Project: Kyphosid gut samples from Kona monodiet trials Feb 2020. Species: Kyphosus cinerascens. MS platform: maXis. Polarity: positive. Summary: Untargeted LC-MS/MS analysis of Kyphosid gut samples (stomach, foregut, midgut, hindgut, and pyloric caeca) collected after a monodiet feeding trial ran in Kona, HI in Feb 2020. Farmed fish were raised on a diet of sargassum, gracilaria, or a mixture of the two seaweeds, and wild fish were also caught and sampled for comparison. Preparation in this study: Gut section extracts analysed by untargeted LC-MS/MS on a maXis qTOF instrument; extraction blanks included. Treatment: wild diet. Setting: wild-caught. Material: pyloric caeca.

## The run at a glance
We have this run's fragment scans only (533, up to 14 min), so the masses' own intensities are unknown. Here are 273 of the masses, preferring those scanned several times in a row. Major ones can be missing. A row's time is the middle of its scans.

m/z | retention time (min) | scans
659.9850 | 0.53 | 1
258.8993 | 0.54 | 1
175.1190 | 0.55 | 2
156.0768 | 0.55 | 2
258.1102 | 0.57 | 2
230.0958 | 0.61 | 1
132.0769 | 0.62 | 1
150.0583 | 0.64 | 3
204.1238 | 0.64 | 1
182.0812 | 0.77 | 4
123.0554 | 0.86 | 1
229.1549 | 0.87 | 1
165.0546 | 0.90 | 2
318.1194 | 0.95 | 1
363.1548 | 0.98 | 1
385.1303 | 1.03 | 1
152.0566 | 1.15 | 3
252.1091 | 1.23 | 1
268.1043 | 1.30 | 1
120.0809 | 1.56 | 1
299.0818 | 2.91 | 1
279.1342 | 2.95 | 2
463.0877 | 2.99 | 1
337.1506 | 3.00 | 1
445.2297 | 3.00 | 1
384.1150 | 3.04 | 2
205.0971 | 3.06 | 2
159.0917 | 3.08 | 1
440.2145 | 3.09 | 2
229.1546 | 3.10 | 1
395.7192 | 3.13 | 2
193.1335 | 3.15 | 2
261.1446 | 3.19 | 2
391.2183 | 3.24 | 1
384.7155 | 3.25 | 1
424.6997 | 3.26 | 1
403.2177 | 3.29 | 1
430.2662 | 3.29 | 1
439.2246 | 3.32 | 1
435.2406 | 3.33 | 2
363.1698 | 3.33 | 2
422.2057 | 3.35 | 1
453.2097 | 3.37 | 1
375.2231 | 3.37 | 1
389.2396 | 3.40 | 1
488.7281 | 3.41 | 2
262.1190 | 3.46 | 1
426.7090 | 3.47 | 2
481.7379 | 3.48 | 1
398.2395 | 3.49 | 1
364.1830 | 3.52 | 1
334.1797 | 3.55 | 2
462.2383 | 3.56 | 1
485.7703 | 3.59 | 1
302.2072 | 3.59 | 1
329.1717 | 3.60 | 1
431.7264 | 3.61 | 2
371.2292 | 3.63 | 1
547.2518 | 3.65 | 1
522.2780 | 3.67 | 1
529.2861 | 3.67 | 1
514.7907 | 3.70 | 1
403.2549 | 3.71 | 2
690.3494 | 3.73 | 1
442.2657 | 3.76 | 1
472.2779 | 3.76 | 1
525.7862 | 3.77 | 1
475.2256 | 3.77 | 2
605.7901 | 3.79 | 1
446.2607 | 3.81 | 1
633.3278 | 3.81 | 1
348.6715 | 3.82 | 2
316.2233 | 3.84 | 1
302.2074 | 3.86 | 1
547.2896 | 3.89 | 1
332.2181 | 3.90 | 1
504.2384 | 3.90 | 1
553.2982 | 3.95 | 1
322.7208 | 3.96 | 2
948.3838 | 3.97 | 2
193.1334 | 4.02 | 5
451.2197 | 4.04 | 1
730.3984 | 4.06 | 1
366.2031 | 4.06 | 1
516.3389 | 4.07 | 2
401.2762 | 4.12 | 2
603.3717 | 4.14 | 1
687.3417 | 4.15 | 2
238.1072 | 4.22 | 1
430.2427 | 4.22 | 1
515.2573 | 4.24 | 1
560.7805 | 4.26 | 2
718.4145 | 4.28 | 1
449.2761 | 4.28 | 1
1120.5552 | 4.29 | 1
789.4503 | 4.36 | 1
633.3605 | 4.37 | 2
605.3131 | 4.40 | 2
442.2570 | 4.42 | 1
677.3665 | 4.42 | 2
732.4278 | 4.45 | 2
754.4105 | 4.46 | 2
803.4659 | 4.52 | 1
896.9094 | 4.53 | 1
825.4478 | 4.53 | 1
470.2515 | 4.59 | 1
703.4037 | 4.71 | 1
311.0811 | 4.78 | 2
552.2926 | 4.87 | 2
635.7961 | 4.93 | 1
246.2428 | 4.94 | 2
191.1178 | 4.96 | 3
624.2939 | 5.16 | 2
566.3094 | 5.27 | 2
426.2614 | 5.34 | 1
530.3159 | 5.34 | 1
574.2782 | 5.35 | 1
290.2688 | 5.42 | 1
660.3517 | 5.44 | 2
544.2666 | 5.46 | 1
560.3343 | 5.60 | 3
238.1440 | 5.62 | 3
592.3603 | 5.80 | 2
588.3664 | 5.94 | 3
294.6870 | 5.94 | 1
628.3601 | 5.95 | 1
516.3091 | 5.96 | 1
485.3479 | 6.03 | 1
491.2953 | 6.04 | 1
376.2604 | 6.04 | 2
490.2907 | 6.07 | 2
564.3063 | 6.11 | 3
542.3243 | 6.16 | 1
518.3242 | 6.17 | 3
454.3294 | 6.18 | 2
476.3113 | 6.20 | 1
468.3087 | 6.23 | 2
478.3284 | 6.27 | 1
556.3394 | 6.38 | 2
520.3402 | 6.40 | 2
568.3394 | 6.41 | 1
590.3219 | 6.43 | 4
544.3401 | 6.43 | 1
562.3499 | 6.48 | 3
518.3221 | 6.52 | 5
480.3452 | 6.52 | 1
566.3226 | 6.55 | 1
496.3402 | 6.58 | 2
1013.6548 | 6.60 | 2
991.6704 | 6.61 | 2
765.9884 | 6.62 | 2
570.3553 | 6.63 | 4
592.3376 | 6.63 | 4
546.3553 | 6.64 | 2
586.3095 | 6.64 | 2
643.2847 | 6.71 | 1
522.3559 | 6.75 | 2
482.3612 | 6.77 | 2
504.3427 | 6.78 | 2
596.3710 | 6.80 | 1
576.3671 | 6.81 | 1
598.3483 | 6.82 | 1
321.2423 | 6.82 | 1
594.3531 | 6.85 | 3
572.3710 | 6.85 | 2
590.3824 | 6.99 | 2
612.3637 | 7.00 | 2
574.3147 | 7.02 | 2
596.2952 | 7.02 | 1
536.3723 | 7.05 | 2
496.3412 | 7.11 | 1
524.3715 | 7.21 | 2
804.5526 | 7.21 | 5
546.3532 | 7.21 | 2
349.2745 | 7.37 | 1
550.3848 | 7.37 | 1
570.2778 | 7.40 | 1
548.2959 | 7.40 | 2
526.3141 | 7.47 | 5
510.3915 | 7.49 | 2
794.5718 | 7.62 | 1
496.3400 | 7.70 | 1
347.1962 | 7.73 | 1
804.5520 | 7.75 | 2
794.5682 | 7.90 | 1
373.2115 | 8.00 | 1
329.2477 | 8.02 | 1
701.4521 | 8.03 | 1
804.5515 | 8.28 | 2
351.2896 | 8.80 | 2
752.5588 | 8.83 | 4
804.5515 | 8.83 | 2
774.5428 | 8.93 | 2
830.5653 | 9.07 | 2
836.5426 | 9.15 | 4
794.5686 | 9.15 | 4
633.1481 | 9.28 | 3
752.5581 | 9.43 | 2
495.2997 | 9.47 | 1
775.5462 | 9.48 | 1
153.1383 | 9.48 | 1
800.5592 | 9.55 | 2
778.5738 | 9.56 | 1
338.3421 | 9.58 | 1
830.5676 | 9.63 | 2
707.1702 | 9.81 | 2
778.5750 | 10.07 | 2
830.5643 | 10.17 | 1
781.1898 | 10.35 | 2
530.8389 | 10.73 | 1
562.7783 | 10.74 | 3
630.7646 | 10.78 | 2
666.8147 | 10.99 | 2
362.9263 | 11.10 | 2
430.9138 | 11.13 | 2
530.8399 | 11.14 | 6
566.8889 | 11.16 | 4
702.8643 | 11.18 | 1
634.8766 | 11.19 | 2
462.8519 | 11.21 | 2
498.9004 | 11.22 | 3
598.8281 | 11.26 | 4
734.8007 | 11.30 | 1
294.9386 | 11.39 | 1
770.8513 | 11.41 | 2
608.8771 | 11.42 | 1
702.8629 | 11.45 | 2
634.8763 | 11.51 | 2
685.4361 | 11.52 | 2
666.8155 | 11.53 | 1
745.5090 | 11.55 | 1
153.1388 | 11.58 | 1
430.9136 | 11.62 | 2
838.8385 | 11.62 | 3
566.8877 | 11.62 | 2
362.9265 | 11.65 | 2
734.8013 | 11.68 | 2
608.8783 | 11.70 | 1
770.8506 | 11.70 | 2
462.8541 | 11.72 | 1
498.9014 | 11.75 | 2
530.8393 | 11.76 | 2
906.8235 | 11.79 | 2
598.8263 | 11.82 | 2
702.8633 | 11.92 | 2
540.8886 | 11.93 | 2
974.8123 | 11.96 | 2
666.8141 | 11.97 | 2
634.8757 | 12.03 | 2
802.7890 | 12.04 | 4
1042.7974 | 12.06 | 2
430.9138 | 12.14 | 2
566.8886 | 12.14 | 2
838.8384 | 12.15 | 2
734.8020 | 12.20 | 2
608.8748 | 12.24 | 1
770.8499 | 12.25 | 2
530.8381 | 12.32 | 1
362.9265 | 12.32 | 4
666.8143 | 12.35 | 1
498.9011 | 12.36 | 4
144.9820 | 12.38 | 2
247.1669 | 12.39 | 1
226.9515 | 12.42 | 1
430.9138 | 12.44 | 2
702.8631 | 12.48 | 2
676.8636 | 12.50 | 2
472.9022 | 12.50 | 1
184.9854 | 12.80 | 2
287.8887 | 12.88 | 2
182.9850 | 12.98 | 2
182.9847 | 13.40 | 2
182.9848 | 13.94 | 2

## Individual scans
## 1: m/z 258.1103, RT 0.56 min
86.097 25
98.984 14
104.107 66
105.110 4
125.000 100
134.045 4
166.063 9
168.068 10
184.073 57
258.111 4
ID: Fragments: 184.073 C5H15NO4P+, 125.000 C2H6O4P+, 104.107 C5H14NO+, 86.097 C5H12N+. [M+H]+ of Glycero-3-phosphocholine (C8H20NO6P); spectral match. C[N+](C)(C)CCOP(=O)([O-])OCC(O)CO. Class: Glycerophospholipids.

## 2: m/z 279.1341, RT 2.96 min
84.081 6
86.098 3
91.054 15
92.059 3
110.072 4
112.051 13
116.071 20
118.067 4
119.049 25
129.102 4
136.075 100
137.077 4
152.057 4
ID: Assigned ions: 136.075 C8H10NO+, 119.049 C8H7O+, 116.071 C5H10NO2+, 91.054 C7H7+, 84.081 C5H10N+. Tentatively tyrosyl-proline, NC(Cc1ccc(O)cc1)C(=O)N1CCCC1C(=O)O or a related isomer (C14H18N2O4, [M+H]+). Class: Carboxylic acids and derivatives.

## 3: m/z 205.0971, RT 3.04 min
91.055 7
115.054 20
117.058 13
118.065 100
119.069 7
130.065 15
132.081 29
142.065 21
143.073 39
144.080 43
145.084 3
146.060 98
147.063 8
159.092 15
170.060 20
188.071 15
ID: Fragments: 146.060 C9H8NO+, 118.065 C8H8N+. [M+H]+ of Tryptophan (C11H12N2O2); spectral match. NC(Cc1c[nH]c2ccccc12)C(=O)O. Compound class: Indoles and derivatives.

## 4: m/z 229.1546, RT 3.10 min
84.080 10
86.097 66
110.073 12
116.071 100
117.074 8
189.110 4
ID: Peaks explained: 116.071 C5H10NO2+, 86.097 C5H12N+, 84.080 C5H10N+. Tentatively H-Ile-Pro-OH, CCC(C)C(N)C(=O)N1CCCC1C(=O)O or a related isomer (C11H20N2O3, [M+H]+). Class: Carboxylic acids and derivatives.
Chance of each structure for C11H20N2O3 [M+H]+: 0.12 H-Ile-Pro-OH, CCC(C)C(N)C(=O)N1CCCC1C(=O)O | 0.12 Leucylproline, CC(C)CC(N)C(=O)N1CCCC1C(=O)O | 0.76 not listed

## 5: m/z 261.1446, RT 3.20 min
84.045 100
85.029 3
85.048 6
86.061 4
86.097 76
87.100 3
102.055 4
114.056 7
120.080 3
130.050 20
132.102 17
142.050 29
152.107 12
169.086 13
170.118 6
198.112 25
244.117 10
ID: Fragment formulas: 142.050 C6H8NO3+, 130.050 C5H8NO3+, 86.097 C5H12N+, 84.045 C4H6NO+. [M+H]+ of C11H20N2O5: gamma-Glutamylleucine, CC(C)CC(NC(=O)CCC(N)C(=O)O)C(=O)O, or an isomer much like it. Class: Carboxylic acids and derivatives.
Chance of each structure for C11H20N2O5 [M+H]+: 0.48 gamma-Glutamylleucine, CC(C)CC(NC(=O)CCC(N)C(=O)O)C(=O)O | 0.05 gamma-Glu-Ile, CCC(C)C(NC(=O)CCC(N)C(=O)O)C(=O)O | 0.04 CC(C)CC(NC(CCC(N)=O)C(=O)O)C(=O)O | 0.03 Glu-Leu, CC(C)CC(NC(=O)C(N)CCC(=O)O)C(=O)O | 0.40 not listed

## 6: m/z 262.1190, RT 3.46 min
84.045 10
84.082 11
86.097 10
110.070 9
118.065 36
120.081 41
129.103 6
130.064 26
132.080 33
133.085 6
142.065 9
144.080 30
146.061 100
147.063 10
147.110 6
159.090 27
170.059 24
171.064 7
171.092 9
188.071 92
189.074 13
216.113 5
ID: [M+H]+ of C13H15N3O3; probably Glycyl-tryptophan, NCC(=O)NC(Cc1c[nH]c2ccccc12)C(=O)O or a near isomer. Class: Carboxylic acids and derivatives.

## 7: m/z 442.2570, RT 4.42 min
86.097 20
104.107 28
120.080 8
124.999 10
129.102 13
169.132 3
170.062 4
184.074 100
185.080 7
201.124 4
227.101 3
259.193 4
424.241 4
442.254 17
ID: A weak lead: LPC 11:0;O, C19H40NO8P, [M+H]+.

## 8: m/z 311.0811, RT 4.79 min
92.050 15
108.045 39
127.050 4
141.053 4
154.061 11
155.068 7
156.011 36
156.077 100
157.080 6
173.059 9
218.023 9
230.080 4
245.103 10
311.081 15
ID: Fragments: 245.103 C12H13N4O2+, 156.077 C6H10N3O2+, 156.011 C6H6NO2S+, 154.061 C6H8N3O2+, 108.045 C6H6NO+, 92.050 C6H6N+. [M+H]+ of C12H14N4O4S, probably Sulfadimethoxine, COc1cc(NS(=O)(=O)c2ccc(N)cc2)nc(OC)n1. Class: Benzene and substituted derivatives.
Chance of each structure for C12H14N4O4S [M+H]+: 0.79 Sulfadimethoxine, COc1cc(NS(=O)(=O)c2ccc(N)cc2)nc(OC)n1 | 0.09 sulphamoprine, COc1cc(OC)nc(NS(=O)(=O)c2ccc(N)cc2)n1 | 0.05 Sulfadoxine, COc1ncnc(NS(=O)(=O)c2ccc(N)cc2)c1OC | 0.07 not listed

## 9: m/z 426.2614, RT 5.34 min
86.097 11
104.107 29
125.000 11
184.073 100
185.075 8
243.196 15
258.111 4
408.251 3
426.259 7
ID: Fragments: 243.196 C14H27O3+, 184.073 C5H15NO4P+, 125.000 C2H6O4P+, 104.107 C5H14NO+, 86.097 C5H12N+. Fragments are those of a lysophosphatidylcholine. Mass fits LPC 11:0, C19H40NO7P, as [M+H]+.

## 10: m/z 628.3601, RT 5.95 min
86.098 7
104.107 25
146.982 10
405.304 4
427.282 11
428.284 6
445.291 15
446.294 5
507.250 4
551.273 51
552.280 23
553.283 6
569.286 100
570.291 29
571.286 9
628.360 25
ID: Assigned product ions: 569.286 C27H47NaO9P+, 146.982 C2H5NaO4P+, 104.107 C5H14NO+. A weak lead: PC 22:2;O, C30H56NO9P, [M+Na]+.

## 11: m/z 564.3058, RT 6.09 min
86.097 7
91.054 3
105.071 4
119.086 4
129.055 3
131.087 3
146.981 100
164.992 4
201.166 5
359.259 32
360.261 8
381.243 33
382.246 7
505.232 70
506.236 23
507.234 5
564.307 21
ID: Peaks explained: 505.232 C25H39NaO7P+, 146.981 C2H5NaO4P+. Probably LPC 20:5, C28H48NO7P, as [M+Na]+.

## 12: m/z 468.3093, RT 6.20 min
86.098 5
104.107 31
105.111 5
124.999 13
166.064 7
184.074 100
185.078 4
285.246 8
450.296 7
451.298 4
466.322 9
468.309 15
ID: Assigned product ions: 184.074 C5H15NO4P+, 104.107 C5H14NO+. Fragments are those of a lysophosphatidylcholine. Mass fits LPC 14:0, C22H46NO7P, as [M+H]+.

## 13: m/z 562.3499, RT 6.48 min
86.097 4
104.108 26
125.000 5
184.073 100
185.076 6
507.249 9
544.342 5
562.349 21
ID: Peaks explained: 544.342 C28H51NO7P+, 184.073 C5H15NO4P+, 125.000 C2H6O4P+, 104.108 C5H14NO+. Probably PC 20:2, C28H52NO8P, as [M+H]+.

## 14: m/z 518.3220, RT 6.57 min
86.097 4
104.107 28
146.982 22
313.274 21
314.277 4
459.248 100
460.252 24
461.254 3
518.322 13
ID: Neutral losses: C3H9N (trimethylamine) to 459.248. Characteristic ions: 104.107 choline. Level 3: C24H50NO7P | [M+Na]+ | LPC 16:0 or isomer. (lysophosphatidylcholine)

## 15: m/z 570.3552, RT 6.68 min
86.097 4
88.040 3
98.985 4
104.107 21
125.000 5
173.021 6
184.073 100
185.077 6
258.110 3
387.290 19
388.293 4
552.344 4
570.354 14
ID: Fragment formulas: 387.290 C25H39O3+, 184.073 C5H15NO4P+, 173.021 C3H10O6P+, 104.107 C5H14NO+. Level 3: LPC 22:5 | C30H52NO7P | [M+H]+.

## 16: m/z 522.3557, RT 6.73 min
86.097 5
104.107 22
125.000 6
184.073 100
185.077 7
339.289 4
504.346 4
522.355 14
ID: Assigned product ions: 184.073 C5H15NO4P+, 125.000 C2H6O4P+, 104.107 C5H14NO+. Level 3: LPC 18:1 | C26H52NO7P | [M+H]+.

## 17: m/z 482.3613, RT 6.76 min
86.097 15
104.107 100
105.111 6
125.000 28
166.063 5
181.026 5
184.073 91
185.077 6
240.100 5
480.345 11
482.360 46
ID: Diagnostic: 184.073 phosphocholine head group, 104.107 choline. C24H52NO6P, seen as [M+H]+: LPC O-16:0. Compound class: ether lysophosphatidylcholine.

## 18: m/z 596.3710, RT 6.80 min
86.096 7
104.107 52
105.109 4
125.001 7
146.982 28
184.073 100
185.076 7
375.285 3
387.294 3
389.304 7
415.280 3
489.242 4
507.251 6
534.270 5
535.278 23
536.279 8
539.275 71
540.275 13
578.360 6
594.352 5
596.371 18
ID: A weak lead: LPC 24:6, C32H54NO7P, [M+H]+. The call may need more than this one scan.

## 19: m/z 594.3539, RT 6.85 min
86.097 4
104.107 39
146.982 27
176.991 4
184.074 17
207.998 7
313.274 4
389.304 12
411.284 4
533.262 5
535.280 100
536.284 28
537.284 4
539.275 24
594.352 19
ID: Peaks explained: 535.280 C27H45NaO7P+, 389.304 C23H42NaO3+, 207.998 C3H8NNaO6P+, 146.982 C2H5NaO4P+, 104.107 C5H14NO+, 86.097 C5H12N+. A weak lead: LPC 22:4, C30H54NO7P, [M+Na]+.

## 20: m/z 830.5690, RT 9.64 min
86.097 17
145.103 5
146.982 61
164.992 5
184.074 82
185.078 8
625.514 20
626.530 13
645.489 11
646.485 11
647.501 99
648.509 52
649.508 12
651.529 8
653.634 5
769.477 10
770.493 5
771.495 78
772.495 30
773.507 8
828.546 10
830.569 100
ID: Peaks explained: 771.495 C43H73NaO8P+, 648.509 C37H72NNaO4P+, 146.982 C2H5NaO4P+, 86.097 C5H12N+. Lipid PC 38:5 (C46H82NO8P, [M+Na]+); chains and positions are not fixed.

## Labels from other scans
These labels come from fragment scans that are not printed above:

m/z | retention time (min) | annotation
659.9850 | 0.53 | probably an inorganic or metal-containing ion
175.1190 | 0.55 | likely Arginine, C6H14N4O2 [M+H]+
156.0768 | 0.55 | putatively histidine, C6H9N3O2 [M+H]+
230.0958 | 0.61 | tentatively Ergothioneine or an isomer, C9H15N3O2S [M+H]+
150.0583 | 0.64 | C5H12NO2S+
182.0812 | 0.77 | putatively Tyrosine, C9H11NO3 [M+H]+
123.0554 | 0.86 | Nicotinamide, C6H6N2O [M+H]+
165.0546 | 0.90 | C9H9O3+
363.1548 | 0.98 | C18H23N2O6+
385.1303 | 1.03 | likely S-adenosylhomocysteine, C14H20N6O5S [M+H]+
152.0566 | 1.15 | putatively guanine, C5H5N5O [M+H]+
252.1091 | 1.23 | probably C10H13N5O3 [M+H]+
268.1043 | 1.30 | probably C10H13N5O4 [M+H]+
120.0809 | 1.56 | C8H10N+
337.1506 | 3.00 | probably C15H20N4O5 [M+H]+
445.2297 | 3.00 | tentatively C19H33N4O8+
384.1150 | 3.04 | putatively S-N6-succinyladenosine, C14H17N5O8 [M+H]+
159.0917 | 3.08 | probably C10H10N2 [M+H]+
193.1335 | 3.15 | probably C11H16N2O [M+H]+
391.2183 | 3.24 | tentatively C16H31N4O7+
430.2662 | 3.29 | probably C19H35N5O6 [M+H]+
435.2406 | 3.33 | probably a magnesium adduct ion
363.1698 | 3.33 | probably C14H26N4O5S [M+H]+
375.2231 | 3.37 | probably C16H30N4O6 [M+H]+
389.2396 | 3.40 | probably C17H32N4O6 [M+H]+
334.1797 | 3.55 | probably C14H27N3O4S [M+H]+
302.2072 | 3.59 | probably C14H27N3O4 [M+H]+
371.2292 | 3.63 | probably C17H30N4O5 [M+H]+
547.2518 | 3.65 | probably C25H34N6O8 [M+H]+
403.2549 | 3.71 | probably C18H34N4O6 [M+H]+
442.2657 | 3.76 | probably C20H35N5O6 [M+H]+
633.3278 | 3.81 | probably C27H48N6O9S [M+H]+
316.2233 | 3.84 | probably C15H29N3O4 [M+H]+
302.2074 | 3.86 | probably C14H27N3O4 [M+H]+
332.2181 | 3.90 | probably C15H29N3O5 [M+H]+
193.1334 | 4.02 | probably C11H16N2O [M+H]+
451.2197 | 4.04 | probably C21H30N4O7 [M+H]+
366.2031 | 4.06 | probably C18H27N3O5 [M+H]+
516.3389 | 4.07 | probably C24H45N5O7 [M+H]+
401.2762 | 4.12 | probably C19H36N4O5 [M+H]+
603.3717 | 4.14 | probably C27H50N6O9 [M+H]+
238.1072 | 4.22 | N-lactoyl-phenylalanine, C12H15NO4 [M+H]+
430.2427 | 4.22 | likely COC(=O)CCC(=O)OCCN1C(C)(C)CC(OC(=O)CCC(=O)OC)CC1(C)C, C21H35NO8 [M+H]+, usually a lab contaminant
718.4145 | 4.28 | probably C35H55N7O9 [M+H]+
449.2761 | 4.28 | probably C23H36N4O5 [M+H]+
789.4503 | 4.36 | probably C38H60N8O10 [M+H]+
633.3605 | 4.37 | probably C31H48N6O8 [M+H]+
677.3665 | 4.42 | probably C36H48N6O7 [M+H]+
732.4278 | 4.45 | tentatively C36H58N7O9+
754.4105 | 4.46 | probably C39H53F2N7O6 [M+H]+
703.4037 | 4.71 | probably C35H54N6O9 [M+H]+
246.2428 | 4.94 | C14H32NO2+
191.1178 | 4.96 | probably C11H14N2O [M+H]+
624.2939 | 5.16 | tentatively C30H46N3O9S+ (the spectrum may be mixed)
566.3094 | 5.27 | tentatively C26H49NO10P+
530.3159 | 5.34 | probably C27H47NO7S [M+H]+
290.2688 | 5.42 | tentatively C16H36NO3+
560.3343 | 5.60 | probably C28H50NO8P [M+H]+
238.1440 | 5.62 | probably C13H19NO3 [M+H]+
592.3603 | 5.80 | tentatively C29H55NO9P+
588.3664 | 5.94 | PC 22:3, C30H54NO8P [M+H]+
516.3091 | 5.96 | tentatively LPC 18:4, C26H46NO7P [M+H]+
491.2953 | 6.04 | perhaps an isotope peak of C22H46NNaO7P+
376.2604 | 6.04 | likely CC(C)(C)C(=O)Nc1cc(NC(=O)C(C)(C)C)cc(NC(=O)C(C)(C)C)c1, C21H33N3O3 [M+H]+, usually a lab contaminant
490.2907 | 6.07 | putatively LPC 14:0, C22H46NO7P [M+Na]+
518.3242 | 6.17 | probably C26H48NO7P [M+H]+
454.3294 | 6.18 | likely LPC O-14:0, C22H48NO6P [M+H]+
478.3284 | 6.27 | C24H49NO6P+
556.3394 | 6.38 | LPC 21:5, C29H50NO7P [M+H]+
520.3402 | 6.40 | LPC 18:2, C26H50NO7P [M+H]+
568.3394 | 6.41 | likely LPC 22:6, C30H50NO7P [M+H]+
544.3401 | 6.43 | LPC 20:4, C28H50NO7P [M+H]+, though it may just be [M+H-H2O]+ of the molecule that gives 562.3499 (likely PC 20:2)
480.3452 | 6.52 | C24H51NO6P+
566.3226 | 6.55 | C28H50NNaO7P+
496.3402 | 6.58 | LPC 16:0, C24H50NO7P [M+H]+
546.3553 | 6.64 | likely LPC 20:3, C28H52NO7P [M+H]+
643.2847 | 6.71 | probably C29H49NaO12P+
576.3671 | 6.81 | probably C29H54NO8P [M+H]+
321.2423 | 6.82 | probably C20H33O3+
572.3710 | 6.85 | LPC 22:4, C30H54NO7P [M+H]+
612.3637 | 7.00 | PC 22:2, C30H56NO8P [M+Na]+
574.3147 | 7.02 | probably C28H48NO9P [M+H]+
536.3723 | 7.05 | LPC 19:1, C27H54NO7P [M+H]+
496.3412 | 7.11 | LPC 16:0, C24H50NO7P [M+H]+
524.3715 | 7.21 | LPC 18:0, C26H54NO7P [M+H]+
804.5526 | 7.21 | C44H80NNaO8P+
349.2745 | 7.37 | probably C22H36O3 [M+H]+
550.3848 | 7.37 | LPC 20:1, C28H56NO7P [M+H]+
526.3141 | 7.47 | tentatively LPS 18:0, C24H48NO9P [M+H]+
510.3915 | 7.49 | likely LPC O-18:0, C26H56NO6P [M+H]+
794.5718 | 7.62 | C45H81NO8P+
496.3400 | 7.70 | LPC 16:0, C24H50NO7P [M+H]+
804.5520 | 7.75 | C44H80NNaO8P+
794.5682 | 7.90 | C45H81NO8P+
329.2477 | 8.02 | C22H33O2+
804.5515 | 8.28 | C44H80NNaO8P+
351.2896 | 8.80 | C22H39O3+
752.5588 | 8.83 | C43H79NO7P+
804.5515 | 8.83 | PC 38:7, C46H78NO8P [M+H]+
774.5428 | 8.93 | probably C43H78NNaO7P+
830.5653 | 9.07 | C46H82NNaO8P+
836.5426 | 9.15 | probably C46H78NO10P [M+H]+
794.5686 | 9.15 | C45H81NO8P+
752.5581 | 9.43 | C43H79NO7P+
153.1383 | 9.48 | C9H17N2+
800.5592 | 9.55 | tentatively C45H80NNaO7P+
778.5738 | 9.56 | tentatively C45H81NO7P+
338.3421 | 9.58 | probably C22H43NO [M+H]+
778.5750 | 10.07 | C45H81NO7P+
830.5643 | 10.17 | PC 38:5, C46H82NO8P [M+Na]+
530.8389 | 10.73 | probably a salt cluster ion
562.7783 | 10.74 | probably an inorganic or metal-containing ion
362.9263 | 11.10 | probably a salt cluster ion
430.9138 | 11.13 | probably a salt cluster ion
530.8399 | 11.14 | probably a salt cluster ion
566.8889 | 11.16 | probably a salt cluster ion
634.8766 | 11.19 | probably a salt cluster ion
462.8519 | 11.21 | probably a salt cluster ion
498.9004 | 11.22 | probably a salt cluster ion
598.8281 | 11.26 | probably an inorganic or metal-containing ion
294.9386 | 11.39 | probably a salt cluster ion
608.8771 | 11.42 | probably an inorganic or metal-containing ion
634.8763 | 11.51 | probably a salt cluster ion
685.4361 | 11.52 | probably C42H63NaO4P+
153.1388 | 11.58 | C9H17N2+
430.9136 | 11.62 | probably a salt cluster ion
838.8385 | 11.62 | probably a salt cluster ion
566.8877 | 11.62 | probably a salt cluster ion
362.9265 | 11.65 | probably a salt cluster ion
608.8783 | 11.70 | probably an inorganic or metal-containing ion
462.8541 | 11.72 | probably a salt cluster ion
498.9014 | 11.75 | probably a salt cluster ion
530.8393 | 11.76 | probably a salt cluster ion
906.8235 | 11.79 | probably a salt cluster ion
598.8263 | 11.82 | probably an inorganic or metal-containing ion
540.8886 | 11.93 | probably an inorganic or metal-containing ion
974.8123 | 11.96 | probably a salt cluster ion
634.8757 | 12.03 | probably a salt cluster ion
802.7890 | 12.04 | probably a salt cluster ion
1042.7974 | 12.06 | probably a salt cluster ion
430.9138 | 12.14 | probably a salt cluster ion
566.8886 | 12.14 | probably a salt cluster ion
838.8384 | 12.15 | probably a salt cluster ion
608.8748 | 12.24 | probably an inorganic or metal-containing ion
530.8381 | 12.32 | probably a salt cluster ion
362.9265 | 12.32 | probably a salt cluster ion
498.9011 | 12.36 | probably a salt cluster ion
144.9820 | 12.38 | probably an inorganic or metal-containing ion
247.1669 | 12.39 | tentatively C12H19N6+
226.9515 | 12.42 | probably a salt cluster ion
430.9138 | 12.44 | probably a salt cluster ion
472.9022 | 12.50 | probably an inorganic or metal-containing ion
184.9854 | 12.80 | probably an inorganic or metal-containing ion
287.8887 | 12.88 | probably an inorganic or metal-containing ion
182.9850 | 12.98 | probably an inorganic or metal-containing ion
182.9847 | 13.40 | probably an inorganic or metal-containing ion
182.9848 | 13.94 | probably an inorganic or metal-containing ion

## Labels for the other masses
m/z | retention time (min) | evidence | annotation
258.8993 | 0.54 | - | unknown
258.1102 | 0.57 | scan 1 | putatively Glycero-3-phosphocholine, C8H20NO6P [M+H]+
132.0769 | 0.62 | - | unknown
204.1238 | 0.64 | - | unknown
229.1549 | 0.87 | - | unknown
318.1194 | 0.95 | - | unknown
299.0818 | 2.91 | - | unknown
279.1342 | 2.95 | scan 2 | tentatively tyrosyl-proline or an isomer, C14H18N2O4 [M+H]+
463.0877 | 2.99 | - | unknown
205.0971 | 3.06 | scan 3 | putatively Tryptophan, C11H12N2O2 [M+H]+
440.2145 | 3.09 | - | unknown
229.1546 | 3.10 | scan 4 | tentatively H-Ile-Pro-OH or an isomer, C11H20N2O3 [M+H]+
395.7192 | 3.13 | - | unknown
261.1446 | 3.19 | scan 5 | gamma-Glutamylleucine or an isomer, C11H20N2O5 [M+H]+
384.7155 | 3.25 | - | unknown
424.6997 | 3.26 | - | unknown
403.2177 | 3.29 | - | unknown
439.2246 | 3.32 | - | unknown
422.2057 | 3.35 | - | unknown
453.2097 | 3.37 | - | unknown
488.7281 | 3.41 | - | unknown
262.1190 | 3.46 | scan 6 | likely Glycyl-tryptophan or an isomer, C13H15N3O3 [M+H]+
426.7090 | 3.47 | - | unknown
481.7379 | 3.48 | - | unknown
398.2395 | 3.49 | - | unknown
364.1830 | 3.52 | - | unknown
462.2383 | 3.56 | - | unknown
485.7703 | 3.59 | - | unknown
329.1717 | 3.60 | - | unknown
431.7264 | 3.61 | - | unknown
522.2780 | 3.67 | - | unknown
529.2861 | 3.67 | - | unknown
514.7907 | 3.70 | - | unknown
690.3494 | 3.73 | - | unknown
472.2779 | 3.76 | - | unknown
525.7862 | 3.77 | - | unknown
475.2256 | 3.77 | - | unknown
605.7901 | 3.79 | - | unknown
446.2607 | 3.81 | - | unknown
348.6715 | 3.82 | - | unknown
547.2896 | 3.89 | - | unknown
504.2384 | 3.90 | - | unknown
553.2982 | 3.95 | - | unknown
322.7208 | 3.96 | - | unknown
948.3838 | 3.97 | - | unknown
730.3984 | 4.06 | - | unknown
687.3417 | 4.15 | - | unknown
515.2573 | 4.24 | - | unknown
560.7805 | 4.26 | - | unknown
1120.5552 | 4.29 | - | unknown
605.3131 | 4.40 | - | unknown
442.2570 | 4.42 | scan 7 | tentatively LPC 11:0;O, C19H40NO8P [M+H]+
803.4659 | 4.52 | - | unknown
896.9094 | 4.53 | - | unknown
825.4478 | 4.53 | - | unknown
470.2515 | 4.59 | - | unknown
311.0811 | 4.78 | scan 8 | likely Sulfadimethoxine, C12H14N4O4S [M+H]+, often an added standard
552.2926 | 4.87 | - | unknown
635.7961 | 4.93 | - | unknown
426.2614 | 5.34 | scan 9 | LPC 11:0, C19H40NO7P [M+H]+
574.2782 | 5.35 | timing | probably [M+2Na-H]+ of the molecule that gives 530.3159 (C27H47NO7S)
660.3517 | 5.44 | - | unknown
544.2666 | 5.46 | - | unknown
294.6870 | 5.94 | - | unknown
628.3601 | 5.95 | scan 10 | tentatively PC 22:2;O, C30H56NO9P [M+Na]+
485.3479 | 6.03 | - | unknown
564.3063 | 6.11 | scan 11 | likely LPC 20:5, C28H48NO7P [M+Na]+
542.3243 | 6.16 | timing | probably [M+H]+ of the molecule that gives 564.3063 (likely LPC 20:5)
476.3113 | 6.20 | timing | probably [M+Na]+ of the molecule that gives 454.3294 (likely LPC O-14:0)
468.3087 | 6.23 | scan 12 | LPC 14:0, C22H46NO7P [M+H]+
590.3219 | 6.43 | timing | probably [M+Na]+ of the molecule that gives 568.3394 (likely LPC 22:6)
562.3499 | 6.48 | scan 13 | likely PC 20:2, C28H52NO8P [M+H]+
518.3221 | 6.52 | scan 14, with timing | probably [M+Na]+ of the molecule that gives 496.3402 (LPC 16:0)
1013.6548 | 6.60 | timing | probably [2M+Na]+ of the molecule that gives 496.3402 (LPC 16:0)
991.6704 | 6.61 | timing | probably [2M+H]+ of the molecule that gives 496.3402 (LPC 16:0)
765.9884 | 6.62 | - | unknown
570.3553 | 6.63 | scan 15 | LPC 22:5, C30H52NO7P [M+H]+
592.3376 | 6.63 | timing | probably [M+Na]+ of the molecule that gives 570.3553 (LPC 22:5)
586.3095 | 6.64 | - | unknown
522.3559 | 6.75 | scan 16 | LPC 18:1, C26H52NO7P [M+H]+
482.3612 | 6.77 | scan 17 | putatively LPC O-16:0, C24H52NO6P [M+H]+
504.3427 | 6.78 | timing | probably [M+Na]+ of the molecule that gives 482.3612 (putatively LPC O-16:0)
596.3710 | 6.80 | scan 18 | tentatively LPC 24:6, C32H54NO7P [M+H]+
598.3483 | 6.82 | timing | probably [M+Na]+ of the molecule that gives 576.3671 (C29H54NO8P)
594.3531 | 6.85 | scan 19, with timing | probably [M+Na]+ of the molecule that gives 572.3710 (LPC 22:4)
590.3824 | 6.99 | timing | probably [M+H]+ of the molecule that gives 612.3637 (PC 22:2)
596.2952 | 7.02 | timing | probably [M+Na]+ of the molecule that gives 574.3147 (C28H48NO9P)
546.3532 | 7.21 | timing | probably [M+Na]+ of the molecule that gives 524.3715 (LPC 18:0)
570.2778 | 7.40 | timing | probably [M+2Na-H]+ of the molecule that gives 526.3141 (tentatively LPS 18:0)
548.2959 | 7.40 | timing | probably [M+Na]+ of the molecule that gives 526.3141 (tentatively LPS 18:0)
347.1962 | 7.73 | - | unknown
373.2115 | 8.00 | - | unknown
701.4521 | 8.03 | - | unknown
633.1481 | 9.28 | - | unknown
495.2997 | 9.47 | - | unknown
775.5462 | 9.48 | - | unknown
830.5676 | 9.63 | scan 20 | PC 38:5, C46H82NO8P [M+Na]+
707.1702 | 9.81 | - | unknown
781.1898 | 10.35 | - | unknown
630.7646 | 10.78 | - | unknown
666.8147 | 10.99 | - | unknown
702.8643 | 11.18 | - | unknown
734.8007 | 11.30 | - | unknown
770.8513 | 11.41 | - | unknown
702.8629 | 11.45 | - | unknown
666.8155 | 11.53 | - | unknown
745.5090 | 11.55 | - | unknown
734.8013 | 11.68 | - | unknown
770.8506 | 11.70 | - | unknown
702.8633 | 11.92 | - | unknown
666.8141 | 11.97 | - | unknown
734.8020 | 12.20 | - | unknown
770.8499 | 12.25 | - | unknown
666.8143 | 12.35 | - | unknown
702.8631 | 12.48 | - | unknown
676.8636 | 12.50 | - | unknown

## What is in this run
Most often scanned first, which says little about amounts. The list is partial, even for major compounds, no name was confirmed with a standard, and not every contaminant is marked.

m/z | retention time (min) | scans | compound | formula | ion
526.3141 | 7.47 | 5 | tentatively LPS 18:0 | C24H48NO9P | [M+H]+
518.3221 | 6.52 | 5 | LPC 16:0 | C24H50NO7P | probably [M+Na]+
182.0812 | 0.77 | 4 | putatively Tyrosine | C9H11NO3 | [M+H]+
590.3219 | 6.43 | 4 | likely LPC 22:6 | C30H50NO7P | probably [M+Na]+
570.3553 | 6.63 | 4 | LPC 22:5 | C30H52NO7P | [M+H]+
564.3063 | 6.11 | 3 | likely LPC 20:5 | C28H48NO7P | [M+Na]+
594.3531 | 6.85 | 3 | LPC 22:4 | C30H54NO7P | probably [M+Na]+
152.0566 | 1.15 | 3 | putatively guanine | C5H5N5O | [M+H]+
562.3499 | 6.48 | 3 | likely PC 20:2 | C28H52NO8P | [M+H]+
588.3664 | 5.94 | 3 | PC 22:3 | C30H54NO8P | [M+H]+
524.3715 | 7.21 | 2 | LPC 18:0 | C26H54NO7P | [M+H]+
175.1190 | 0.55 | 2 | likely Arginine | C6H14N4O2 | [M+H]+
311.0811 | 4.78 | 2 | likely Sulfadimethoxine, often an added standard | C12H14N4O4S | [M+H]+
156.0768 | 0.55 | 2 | putatively histidine | C6H9N3O2 | [M+H]+
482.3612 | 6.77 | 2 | putatively LPC O-16:0 | C24H52NO6P | [M+H]+
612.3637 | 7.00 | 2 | PC 22:2 | C30H56NO8P | [M+Na]+
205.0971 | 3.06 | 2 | putatively Tryptophan | C11H12N2O2 | [M+H]+
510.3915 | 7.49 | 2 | likely LPC O-18:0 | C26H56NO6P | [M+H]+
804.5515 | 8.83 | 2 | PC 38:7 | C46H78NO8P | [M+H]+
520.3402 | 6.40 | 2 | LPC 18:2 | C26H50NO7P | [M+H]+
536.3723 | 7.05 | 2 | LPC 19:1 | C27H54NO7P | [M+H]+
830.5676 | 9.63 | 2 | PC 38:5 | C46H82NO8P | [M+Na]+
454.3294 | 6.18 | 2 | likely LPC O-14:0 | C22H48NO6P | [M+H]+
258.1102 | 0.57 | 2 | putatively Glycero-3-phosphocholine | C8H20NO6P | [M+H]+
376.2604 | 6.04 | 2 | likely CC(C)(C)C(=O)Nc1cc(NC(=O)C(C)(C)C)cc(NC(=O)C(C)(C)C)c1, usually a lab contaminant | C21H33N3O3 | [M+H]+
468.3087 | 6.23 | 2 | LPC 14:0 | C22H46NO7P | [M+H]+
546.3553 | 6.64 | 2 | likely LPC 20:3 | C28H52NO7P | [M+H]+
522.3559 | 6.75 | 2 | LPC 18:1 | C26H52NO7P | [M+H]+
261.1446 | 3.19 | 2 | gamma-Glutamylleucine or an isomer | C11H20N2O5 | [M+H]+
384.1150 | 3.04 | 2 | putatively S-N6-succinyladenosine | C14H17N5O8 | [M+H]+
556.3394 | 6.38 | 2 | LPC 21:5 | C29H50NO7P | [M+H]+
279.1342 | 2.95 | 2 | tentatively tyrosyl-proline or an isomer | C14H18N2O4 | [M+H]+
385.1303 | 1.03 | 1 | likely S-adenosylhomocysteine | C14H20N6O5S | [M+H]+
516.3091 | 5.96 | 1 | tentatively LPC 18:4 | C26H46NO7P | [M+H]+
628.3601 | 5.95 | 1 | tentatively PC 22:2;O | C30H56NO9P | [M+Na]+
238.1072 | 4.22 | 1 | N-lactoyl-phenylalanine | C12H15NO4 | [M+H]+
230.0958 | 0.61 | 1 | tentatively Ergothioneine or an isomer | C9H15N3O2S | [M+H]+
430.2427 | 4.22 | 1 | likely COC(=O)CCC(=O)OCCN1C(C)(C)CC(OC(=O)CCC(=O)OC)CC1(C)C, usually a lab contaminant | C21H35NO8 | [M+H]+
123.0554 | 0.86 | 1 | Nicotinamide | C6H6N2O | [M+H]+
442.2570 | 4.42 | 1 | tentatively LPC 11:0;O | C19H40NO8P | [M+H]+
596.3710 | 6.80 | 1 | tentatively LPC 24:6 | C32H54NO7P | [M+H]+
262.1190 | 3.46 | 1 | likely Glycyl-tryptophan or an isomer | C13H15N3O3 | [M+H]+
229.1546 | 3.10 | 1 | tentatively H-Ile-Pro-OH or an isomer | C11H20N2O3 | [M+H]+
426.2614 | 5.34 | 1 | LPC 11:0 | C19H40NO7P | [M+H]+
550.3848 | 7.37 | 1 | LPC 20:1 | C28H56NO7P | [M+H]+